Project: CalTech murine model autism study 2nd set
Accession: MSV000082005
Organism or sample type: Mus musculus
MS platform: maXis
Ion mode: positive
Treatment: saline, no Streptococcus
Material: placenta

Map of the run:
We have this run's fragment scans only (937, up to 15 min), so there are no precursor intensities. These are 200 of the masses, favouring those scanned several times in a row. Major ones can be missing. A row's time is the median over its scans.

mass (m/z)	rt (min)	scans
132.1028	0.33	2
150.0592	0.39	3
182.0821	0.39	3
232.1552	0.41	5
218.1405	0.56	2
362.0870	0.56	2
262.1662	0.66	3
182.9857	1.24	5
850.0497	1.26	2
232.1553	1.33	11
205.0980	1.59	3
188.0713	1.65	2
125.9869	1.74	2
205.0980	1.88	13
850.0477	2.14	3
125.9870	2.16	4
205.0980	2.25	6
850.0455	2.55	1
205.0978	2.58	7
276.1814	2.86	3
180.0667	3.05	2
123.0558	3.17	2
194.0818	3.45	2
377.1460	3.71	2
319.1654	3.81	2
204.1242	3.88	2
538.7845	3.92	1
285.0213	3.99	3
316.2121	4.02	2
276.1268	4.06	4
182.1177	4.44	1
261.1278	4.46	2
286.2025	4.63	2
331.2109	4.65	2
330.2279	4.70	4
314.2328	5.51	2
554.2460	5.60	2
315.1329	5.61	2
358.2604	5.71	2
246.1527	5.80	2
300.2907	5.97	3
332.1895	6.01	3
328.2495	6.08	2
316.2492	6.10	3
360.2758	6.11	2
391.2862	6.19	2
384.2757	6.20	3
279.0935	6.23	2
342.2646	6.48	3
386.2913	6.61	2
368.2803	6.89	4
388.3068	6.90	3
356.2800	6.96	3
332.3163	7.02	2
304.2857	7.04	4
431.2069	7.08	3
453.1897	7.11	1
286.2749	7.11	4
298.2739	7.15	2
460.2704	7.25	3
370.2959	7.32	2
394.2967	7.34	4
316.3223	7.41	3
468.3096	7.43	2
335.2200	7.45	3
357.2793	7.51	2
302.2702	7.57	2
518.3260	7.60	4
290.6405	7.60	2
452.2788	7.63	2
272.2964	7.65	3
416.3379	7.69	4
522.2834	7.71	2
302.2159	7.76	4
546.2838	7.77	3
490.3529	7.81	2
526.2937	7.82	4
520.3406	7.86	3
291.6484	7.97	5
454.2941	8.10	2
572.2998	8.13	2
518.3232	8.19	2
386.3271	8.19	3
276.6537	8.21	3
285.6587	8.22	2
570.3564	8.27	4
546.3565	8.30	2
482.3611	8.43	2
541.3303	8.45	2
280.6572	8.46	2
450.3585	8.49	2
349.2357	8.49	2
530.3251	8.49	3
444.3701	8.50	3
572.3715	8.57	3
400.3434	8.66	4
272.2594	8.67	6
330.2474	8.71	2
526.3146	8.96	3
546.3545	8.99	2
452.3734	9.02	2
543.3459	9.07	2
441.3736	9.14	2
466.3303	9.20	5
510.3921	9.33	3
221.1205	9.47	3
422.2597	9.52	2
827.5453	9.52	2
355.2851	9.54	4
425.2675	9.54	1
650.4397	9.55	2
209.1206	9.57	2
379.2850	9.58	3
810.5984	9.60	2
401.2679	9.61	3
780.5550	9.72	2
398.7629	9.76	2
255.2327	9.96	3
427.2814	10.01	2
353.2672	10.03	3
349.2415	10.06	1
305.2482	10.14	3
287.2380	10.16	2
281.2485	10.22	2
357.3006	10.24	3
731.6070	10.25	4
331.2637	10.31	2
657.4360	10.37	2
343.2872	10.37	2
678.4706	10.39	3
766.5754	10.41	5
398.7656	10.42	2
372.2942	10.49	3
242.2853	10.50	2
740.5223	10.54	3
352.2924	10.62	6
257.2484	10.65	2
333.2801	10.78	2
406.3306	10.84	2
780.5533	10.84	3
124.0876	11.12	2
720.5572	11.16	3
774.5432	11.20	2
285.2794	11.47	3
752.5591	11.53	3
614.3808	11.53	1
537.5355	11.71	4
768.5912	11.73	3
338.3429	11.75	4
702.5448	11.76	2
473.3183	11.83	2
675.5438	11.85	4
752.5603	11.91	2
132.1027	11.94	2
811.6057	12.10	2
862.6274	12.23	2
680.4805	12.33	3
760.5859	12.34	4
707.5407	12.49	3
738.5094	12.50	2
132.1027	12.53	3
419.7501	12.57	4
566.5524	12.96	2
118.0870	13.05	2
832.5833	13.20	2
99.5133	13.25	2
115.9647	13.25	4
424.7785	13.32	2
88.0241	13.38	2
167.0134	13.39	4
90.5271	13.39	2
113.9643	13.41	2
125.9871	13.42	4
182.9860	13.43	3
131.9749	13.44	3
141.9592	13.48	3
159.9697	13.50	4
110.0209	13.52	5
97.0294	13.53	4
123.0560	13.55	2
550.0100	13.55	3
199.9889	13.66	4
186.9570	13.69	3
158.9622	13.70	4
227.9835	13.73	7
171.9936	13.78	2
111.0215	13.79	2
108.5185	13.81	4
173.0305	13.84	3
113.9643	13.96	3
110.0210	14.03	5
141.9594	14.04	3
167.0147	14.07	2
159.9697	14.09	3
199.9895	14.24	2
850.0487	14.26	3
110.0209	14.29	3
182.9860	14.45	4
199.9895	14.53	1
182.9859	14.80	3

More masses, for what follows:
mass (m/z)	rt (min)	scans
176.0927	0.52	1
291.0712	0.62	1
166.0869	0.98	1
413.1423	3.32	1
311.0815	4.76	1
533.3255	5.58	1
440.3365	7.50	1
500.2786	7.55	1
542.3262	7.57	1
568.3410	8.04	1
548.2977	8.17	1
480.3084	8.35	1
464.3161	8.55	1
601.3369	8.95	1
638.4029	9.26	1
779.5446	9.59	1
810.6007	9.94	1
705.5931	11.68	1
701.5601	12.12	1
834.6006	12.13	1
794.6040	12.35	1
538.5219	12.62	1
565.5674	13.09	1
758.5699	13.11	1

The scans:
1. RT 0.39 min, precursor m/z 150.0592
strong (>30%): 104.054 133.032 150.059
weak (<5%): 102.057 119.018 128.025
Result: [M+H]+ of C5H11NO2S, probably Methionine, CSCCC(N)C(=O)O. A better scan would help confirm this.
Annotated peaks:
  104.054 = C4H10NS+ (loss of CH2O2)
  133.032 = C5H9O2S+ (loss of NH3)
  150.059 = precursor
Possible structures for C5H11NO2S [M+H]+ (probability):
  Methionine, CSCCC(N)C(=O)O, p=0.83
  something else, p=0.17

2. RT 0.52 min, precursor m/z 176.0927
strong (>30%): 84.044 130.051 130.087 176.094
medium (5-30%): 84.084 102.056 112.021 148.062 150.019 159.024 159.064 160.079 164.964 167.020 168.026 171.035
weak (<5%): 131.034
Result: [M+H]+ of C7H13NO4, probably Poly(gamma-ethyl L-glutamate), CCOC(=O)CCC(N)C(=O)O. Class: Carboxylic acids and derivatives.
Annotated peaks:
  84.044 = C4H6NO+ (loss of C3H8O3)
  102.056 = C4H8NO2+ (loss of C3H6O2)
  130.051 = C5H8NO3+ (loss of C2H6O)
  130.087 = C6H12NO2+ (loss of CH2O2)
  131.034 = C5H7O4+ (loss of C2H7N)
  148.062 = C5H10NO4+ (loss of C2H4)
  176.094 = precursor
Possible structures for C7H13NO4 [M+H]+ (probability):
  Poly(gamma-ethyl L-glutamate), CCOC(=O)CCC(N)C(=O)O, p=0.74
  something else, p=0.26

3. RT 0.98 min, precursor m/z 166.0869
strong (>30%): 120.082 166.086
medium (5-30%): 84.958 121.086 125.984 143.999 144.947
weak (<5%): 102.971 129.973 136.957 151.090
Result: [M+H]+ of C9H11NO2: Phenylalanine, NC(Cc1ccccc1)C(=O)O. A better scan would help confirm this.
Annotated peaks:
  120.082 = C8H10N+ phenylalanine immonium
  166.086 = precursor
Possible structures for C9H11NO2 [M+H]+ (probability):
  Phenylalanine, NC(Cc1ccccc1)C(=O)O, p=0.92
  something else, p=0.08

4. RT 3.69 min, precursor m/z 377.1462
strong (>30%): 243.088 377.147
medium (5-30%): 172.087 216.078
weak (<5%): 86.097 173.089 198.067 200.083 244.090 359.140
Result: Level 3: C17H20N4O6 | [M+H]+ | Riboflavin or isomer | Cc1cc2nc3c(O)nc(=O)nc-3n(CC(O)C(O)C(O)CO)c2cc1C.
Annotated peaks:
  172.087 = C10H10N3+
  198.067 = C11H8N3O+
  200.083 = C11H10N3O+
  377.147 = precursor

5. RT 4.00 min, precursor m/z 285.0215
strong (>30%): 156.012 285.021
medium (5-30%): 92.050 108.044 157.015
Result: Sulfachloropyridazine, C10H9ClN4O2S, [M+H]+, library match (level 2). SMILES Nc1ccc(S(=O)(=O)Nc2ccc(Cl)nn2)cc1 Could also be Sulfaclozine (Nc1ccc(S(=O)(=O)Nc2cncc(Cl)n2)cc1).
Annotated peaks:
  92.050 = C6H6N+
  108.044 = C6H6NO+
  156.012 = C6H6NO2S+
  285.021 = precursor

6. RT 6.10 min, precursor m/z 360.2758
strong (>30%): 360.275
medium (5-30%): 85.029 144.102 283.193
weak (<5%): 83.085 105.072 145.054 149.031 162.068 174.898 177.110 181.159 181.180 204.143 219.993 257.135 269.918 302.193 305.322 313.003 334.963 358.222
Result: [M+H]+ of CAR 12:0;O, C19H37NO5 (rule-based lipid annotation).
Annotated peaks:
  85.029 = C4H5O2+
  144.102 = C7H14NO2+
  181.159 = C12H21O+
  360.275 = precursor

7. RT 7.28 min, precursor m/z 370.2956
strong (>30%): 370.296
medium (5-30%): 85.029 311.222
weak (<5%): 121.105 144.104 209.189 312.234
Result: CAR 14:1, C21H39NO4, [M+H]+; acylcarnitine by its class-specific fragments.
Annotated peaks:
  85.029 = C4H5O2+
  311.222 = C18H31O4+ (loss of C3H9N)
  370.296 = precursor

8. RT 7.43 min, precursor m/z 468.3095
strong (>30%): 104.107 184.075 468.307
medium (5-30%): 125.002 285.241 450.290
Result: LPC 14:0, C22H46NO7P, [M+H]+; lysophosphatidylcholine by its class-specific fragments.
Annotated peaks:
  104.107 = C5H14NO+
  184.075 = C5H15NO4P+
  468.307 = precursor

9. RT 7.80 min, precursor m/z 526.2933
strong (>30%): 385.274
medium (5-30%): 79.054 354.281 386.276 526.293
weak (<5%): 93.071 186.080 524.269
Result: [M+H]+ of LPE 22:6, C27H44NO7P (rule-based lipid annotation).
Annotated peaks:
  79.054 = C6H7+
  93.071 = C7H9+
  354.281 = C24H36NO+
  526.293 = precursor

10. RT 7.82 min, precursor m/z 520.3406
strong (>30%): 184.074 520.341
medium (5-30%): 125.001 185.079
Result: Probably LPC 18:2, C26H50NO7P, as [M+H]+.
Annotated peaks:
  125.001 = C2H6O4P+
  184.074 = C5H15NO4P+
  520.341 = precursor

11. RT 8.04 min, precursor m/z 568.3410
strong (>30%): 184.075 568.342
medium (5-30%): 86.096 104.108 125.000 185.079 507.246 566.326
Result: LPC 22:6, C30H50NO7P, [M+H]+; lysophosphatidylcholine by its class-specific fragments. The chain is known only by its carbons and double bonds.
Annotated peaks:
  86.096 = C5H12N+
  104.108 = C5H14NO+
  125.000 = C2H6O4P+
  184.075 = C5H15NO4P+
  568.342 = precursor

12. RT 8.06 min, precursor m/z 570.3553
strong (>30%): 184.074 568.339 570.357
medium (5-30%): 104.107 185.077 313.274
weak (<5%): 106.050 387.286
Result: LPC 22:5, C30H52NO7P, [M+H]+; lysophosphatidylcholine by its class-specific fragments.
Annotated peaks:
  104.107 = C5H14NO+
  106.050 = C3H8NO3+
  184.074 = C5H15NO4P+
  313.274 = C19H37O3+
  570.357 = precursor

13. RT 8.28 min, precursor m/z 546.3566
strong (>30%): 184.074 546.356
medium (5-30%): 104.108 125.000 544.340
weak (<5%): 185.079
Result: [M+H]+ of LPC 20:3, C28H52NO7P (rule-based lipid annotation). Double-bond position and branching are not determined.
Annotated peaks:
  104.108 = C5H14NO+
  125.000 = C2H6O4P+
  184.074 = C5H15NO4P+
  546.356 = precursor

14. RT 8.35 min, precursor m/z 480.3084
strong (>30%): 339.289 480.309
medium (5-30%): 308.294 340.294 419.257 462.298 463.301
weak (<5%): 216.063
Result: lysophosphatidylethanolamine; LPE 18:1; C23H46NO7P; [M+H]+.
Annotated peaks:
  216.063 = C5H15NO6P+
  339.289 = C21H39O3+
  419.257 = C21H40O6P+ (loss of C2H7NO)
  480.309 = precursor

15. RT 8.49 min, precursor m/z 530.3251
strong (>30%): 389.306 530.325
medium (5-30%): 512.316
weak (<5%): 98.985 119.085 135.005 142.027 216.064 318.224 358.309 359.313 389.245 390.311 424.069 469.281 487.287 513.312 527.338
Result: [M+H]+ of LPE 22:4, C27H48NO7P.
Annotated peaks:
  98.985 = H4O4P+
  142.027 = C2H9NO4P+
  216.064 = C5H15NO6P+
  389.245 = C20H38O5P+
  389.306 = C25H41O3+
  512.316 = C27H47NO6P+ (loss of H2O)
  530.325 = precursor

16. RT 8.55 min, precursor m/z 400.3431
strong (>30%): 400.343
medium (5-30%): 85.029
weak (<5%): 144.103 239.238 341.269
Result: Fragments are those of a acylcarnitine. Mass fits CAR 16:0, C23H45NO4, as [M+H]+.
Annotated peaks:
  85.029 = C4H5O2+
  144.103 = C7H14NO2+
  239.238 = C16H31O+
  341.269 = C20H37O4+ (loss of C3H9N)
  400.343 = precursor

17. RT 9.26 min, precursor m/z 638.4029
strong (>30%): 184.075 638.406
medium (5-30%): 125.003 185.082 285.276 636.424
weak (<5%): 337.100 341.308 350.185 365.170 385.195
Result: A weak lead: PC 23:1;O2, C31H60NO10P, [M+H]+.
Annotated peaks:
  184.075 = C5H15NO4P+
  185.082 = C9H13O4+
  638.406 = precursor

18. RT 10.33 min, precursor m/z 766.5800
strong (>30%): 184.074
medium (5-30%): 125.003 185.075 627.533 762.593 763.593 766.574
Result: [M+H]+ of PC O-36:5, C44H80NO7P (rule-based lipid annotation).
Annotated peaks:
  184.074 = C5H15NO4P+
  766.574 = precursor

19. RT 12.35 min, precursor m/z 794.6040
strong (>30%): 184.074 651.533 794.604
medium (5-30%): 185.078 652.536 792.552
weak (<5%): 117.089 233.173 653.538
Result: [M+H]+ of PC O-38:5, C46H84NO7P (rule-based lipid annotation).
Annotated peaks:
  184.074 = C5H15NO4P+
  651.533 = C36H76O7P+
  794.604 = precursor

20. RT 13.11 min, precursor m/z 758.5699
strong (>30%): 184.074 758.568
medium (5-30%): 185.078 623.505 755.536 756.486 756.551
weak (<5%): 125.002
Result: Probably PC 34:2, C42H80NO8P, as [M+H]+. A better scan would help confirm this.
Annotated peaks:
  184.074 = C5H15NO4P+
  758.568 = precursor

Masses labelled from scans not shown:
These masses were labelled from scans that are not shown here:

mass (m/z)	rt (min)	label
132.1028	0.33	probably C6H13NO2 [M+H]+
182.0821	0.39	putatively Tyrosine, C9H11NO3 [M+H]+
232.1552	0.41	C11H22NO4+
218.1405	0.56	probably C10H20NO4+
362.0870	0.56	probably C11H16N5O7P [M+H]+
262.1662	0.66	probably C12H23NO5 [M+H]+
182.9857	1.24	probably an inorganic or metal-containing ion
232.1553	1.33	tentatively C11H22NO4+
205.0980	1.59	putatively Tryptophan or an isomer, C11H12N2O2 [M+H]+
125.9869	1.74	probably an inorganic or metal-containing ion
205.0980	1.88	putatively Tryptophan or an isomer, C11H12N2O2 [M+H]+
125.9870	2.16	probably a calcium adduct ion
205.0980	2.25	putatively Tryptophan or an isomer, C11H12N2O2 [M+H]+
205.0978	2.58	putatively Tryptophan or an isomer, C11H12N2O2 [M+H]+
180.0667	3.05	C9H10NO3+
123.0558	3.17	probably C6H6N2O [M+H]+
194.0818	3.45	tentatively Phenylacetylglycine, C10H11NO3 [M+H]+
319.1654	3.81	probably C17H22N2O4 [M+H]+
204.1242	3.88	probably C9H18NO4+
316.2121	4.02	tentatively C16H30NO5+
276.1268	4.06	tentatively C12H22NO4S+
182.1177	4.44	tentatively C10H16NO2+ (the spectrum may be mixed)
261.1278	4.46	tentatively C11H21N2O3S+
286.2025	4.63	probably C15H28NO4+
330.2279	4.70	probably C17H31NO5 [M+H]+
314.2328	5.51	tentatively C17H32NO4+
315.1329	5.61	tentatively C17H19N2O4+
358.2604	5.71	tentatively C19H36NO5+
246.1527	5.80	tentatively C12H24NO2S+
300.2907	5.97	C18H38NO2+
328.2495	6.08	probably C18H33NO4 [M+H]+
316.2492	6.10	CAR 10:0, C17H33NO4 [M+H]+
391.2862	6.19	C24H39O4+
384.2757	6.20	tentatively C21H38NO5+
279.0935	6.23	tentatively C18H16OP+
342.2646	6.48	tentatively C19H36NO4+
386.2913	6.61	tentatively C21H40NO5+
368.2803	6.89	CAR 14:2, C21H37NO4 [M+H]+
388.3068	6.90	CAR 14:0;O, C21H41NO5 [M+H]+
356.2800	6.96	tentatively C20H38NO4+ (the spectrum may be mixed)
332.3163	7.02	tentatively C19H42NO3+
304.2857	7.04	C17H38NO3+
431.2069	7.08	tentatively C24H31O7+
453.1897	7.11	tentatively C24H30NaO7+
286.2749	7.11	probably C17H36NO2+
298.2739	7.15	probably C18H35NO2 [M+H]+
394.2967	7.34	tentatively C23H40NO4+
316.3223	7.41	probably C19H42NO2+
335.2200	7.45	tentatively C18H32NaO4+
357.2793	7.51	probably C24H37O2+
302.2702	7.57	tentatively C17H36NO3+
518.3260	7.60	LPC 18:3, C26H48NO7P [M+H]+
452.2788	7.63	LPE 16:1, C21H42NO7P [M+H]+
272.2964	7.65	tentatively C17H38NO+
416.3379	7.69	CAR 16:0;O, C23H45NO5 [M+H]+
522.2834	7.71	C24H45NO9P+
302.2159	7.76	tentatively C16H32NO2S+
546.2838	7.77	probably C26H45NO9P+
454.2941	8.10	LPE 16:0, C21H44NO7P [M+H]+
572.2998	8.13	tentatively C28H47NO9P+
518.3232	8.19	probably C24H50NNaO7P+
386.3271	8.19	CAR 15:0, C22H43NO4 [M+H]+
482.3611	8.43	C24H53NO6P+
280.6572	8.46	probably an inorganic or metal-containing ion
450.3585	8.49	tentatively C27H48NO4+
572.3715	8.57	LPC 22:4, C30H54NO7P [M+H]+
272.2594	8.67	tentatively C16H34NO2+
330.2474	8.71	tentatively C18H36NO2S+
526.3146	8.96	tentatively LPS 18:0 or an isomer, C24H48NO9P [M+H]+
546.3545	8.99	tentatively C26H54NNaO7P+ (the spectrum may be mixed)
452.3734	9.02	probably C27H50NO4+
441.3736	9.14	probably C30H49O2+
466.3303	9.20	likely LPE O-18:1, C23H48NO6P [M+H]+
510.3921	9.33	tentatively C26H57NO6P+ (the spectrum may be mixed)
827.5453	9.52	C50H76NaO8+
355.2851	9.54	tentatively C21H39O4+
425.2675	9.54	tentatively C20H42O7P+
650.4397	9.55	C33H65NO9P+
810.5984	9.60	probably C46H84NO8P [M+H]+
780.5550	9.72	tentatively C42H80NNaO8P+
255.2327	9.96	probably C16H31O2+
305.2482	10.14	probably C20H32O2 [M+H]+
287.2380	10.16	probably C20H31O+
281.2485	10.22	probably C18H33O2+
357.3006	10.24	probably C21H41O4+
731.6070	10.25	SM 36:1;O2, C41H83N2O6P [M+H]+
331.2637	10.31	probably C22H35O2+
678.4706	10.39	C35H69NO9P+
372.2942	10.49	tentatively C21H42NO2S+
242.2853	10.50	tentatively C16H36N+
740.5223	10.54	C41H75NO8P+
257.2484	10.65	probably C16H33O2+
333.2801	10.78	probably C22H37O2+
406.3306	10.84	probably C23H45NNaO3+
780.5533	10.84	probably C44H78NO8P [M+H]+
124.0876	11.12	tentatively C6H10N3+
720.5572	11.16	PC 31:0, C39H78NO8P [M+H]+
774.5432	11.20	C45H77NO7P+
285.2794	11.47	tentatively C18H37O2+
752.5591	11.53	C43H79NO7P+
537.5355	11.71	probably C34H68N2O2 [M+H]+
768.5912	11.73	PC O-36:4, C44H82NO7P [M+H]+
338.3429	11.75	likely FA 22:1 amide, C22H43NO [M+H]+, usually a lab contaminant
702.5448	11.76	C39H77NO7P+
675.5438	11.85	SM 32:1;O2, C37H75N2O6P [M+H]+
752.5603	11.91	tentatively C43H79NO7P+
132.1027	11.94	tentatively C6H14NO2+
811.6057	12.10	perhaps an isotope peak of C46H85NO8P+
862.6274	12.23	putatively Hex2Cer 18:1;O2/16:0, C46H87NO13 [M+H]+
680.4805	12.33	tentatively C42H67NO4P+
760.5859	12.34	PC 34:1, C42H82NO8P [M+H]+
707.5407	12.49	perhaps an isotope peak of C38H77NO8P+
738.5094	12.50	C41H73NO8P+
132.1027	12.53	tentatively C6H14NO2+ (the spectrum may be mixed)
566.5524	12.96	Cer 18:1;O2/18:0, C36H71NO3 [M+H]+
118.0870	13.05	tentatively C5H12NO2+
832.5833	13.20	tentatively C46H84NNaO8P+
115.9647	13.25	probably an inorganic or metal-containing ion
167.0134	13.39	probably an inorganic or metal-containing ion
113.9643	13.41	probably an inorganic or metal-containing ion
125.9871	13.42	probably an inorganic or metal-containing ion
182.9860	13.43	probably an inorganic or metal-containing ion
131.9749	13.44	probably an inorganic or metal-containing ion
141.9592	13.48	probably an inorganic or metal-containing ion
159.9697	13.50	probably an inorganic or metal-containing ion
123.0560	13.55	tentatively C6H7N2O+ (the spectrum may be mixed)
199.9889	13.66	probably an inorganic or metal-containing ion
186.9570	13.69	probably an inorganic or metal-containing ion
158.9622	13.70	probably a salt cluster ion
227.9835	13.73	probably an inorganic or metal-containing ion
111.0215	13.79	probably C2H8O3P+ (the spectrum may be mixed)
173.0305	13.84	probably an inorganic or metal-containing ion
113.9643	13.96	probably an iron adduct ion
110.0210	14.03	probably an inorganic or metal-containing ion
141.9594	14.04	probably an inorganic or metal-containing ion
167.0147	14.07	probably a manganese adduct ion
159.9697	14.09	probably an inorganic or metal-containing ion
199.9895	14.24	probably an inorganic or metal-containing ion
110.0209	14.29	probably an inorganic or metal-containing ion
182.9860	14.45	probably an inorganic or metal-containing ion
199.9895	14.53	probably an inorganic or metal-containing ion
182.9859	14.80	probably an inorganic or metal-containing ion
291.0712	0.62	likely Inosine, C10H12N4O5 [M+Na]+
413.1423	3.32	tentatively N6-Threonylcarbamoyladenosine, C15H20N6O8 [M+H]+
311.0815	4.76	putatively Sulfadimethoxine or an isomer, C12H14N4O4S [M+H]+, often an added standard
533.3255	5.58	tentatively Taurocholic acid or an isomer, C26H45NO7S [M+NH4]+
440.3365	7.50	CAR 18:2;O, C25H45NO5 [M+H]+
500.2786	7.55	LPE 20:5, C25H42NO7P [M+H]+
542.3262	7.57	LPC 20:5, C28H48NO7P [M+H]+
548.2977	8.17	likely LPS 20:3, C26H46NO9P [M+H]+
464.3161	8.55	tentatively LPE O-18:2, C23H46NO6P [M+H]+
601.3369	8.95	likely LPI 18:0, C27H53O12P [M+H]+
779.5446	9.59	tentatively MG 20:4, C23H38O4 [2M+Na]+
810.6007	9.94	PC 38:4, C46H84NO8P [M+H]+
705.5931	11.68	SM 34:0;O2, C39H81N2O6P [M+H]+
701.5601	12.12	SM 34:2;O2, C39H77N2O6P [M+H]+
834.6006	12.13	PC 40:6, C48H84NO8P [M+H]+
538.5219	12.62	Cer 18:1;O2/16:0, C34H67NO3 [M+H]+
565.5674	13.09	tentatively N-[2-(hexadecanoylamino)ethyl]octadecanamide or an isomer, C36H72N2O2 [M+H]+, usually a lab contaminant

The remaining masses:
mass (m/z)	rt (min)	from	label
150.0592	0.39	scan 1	likely Methionine, C5H11NO2S [M+H]+
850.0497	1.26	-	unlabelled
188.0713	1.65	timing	probably [M+H-NH3]+ of the molecule that gives 205.0980 (putatively Tryptophan or an isomer)
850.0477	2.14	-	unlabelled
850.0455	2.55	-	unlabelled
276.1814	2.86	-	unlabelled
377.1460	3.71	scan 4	tentatively Riboflavin or an isomer, C17H20N4O6 [M+H]+
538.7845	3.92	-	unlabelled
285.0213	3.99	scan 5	putatively Sulfachloropyridazine or an isomer, C10H9ClN4O2S [M+H]+, often an added standard
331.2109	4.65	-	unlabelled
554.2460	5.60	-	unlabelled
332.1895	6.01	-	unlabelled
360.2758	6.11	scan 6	CAR 12:0;O, C19H37NO5 [M+H]+
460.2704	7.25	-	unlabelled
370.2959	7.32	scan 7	CAR 14:1, C21H39NO4 [M+H]+
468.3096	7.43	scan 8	LPC 14:0, C22H46NO7P [M+H]+
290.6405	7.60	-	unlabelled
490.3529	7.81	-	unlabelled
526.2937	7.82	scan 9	LPE 22:6, C27H44NO7P [M+H]+
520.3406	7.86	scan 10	likely LPC 18:2, C26H50NO7P [M+H]+
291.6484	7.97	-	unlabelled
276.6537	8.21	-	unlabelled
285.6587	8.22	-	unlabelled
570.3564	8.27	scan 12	LPC 22:5, C30H52NO7P [M+H]+
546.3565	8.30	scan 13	LPC 20:3, C28H52NO7P [M+H]+
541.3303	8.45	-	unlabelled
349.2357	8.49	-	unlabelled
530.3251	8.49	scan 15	LPE 22:4, C27H48NO7P [M+H]+
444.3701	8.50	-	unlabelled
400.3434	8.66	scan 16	CAR 16:0, C23H45NO4 [M+H]+
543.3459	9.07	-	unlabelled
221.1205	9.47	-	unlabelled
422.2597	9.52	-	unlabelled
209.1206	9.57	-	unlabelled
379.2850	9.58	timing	probably [M+H]+ of the molecule that gives 779.5446 (tentatively MG 20:4)
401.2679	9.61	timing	probably [M+Na]+ of the molecule that gives 779.5446 (tentatively MG 20:4)
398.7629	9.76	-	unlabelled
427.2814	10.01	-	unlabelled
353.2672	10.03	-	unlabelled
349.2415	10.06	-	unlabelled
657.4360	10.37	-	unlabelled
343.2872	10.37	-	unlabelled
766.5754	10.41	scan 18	PC O-36:5, C44H80NO7P [M+H]+
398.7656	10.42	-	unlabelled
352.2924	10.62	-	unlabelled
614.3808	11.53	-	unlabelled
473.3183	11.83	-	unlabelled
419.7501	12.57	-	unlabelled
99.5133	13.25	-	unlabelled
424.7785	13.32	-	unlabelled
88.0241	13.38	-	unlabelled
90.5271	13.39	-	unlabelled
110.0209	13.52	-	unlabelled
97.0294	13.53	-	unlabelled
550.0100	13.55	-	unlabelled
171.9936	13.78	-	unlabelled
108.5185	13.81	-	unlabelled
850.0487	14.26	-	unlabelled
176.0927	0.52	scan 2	likely Poly(gamma-ethyl L-glutamate), C7H13NO4 [M+H]+
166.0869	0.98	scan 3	likely Phenylalanine, C9H11NO2 [M+H]+
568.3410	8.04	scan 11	LPC 22:6, C30H50NO7P [M+H]+
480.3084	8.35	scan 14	LPE 18:1, C23H46NO7P [M+H]+
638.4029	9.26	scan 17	tentatively PC 23:1;O2, C31H60NO10P [M+H]+
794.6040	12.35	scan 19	PC O-38:5, C46H84NO7P [M+H]+
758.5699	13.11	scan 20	likely PC 34:2, C42H80NO8P [M+H]+

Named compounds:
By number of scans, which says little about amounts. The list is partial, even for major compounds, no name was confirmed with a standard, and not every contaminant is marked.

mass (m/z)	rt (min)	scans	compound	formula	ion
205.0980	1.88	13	putatively Tryptophan or an isomer	C11H12N2O2	[M+H]+
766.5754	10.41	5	PC O-36:5	C44H80NO7P	[M+H]+
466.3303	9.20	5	likely LPE O-18:1	C23H48NO6P	[M+H]+
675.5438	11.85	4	SM 32:1;O2	C37H75N2O6P	[M+H]+
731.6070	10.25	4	SM 36:1;O2	C41H83N2O6P	[M+H]+
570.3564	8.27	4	LPC 22:5	C30H52NO7P	[M+H]+
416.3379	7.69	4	CAR 16:0;O	C23H45NO5	[M+H]+
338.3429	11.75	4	likely FA 22:1 amide, usually a lab contaminant	C22H43NO	[M+H]+
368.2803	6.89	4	CAR 14:2	C21H37NO4	[M+H]+
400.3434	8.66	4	CAR 16:0	C23H45NO4	[M+H]+
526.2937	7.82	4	LPE 22:6	C27H44NO7P	[M+H]+
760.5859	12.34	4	PC 34:1	C42H82NO8P	[M+H]+
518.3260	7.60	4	LPC 18:3	C26H48NO7P	[M+H]+
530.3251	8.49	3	LPE 22:4	C27H48NO7P	[M+H]+
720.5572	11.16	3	PC 31:0	C39H78NO8P	[M+H]+
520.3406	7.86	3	likely LPC 18:2	C26H50NO7P	[M+H]+
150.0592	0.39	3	likely Methionine	C5H11NO2S	[M+H]+
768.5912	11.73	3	PC O-36:4	C44H82NO7P	[M+H]+
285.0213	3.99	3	putatively Sulfachloropyridazine or an isomer, often an added standard	C10H9ClN4O2S	[M+H]+
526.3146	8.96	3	tentatively LPS 18:0 or an isomer	C24H48NO9P	[M+H]+
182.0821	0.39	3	putatively Tyrosine	C9H11NO3	[M+H]+
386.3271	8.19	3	CAR 15:0	C22H43NO4	[M+H]+
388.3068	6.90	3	CAR 14:0;O	C21H41NO5	[M+H]+
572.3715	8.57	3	LPC 22:4	C30H54NO7P	[M+H]+
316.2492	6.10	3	CAR 10:0	C17H33NO4	[M+H]+
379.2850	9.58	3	tentatively MG 20:4	C23H38O4	probably [M+H]+
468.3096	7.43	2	LPC 14:0	C22H46NO7P	[M+H]+
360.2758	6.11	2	CAR 12:0;O	C19H37NO5	[M+H]+
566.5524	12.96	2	Cer 18:1;O2/18:0	C36H71NO3	[M+H]+
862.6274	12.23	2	putatively Hex2Cer 18:1;O2/16:0	C46H87NO13	[M+H]+
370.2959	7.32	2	CAR 14:1	C21H39NO4	[M+H]+
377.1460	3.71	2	tentatively Riboflavin or an isomer	C17H20N4O6	[M+H]+
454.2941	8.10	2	LPE 16:0	C21H44NO7P	[M+H]+
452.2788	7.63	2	LPE 16:1	C21H42NO7P	[M+H]+
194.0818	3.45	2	tentatively Phenylacetylglycine	C10H11NO3	[M+H]+
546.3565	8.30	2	LPC 20:3	C28H52NO7P	[M+H]+
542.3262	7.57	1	LPC 20:5	C28H48NO7P	[M+H]+
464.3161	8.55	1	tentatively LPE O-18:2	C23H46NO6P	[M+H]+
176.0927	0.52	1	likely Poly(gamma-ethyl L-glutamate)	C7H13NO4	[M+H]+
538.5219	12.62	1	Cer 18:1;O2/16:0	C34H67NO3	[M+H]+
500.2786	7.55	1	LPE 20:5	C25H42NO7P	[M+H]+
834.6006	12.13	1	PC 40:6	C48H84NO8P	[M+H]+
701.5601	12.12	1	SM 34:2;O2	C39H77N2O6P	[M+H]+
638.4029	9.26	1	tentatively PC 23:1;O2	C31H60NO10P	[M+H]+
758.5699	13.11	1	likely PC 34:2	C42H80NO8P	[M+H]+
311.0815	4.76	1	putatively Sulfadimethoxine or an isomer, often an added standard	C12H14N4O4S	[M+H]+
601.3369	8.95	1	likely LPI 18:0	C27H53O12P	[M+H]+
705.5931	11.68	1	SM 34:0;O2	C39H81N2O6P	[M+H]+
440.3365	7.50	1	CAR 18:2;O	C25H45NO5	[M+H]+
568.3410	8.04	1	LPC 22:6	C30H50NO7P	[M+H]+
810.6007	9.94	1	PC 38:4	C46H84NO8P	[M+H]+
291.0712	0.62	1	likely Inosine	C10H12N4O5	[M+Na]+
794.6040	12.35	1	PC O-38:5	C46H84NO7P	[M+H]+
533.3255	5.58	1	tentatively Taurocholic acid or an isomer	C26H45NO7S	[M+NH4]+
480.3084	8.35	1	LPE 18:1	C23H46NO7P	[M+H]+
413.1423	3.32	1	tentatively N6-Threonylcarbamoyladenosine	C15H20N6O8	[M+H]+
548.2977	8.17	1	likely LPS 20:3	C26H46NO9P	[M+H]+
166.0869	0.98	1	likely Phenylalanine	C9H11NO2	[M+H]+
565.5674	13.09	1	tentatively N-[2-(hexadecanoylamino)ethyl]octadecanamide or an isomer, usually a lab contaminant	C36H72N2O2	[M+H]+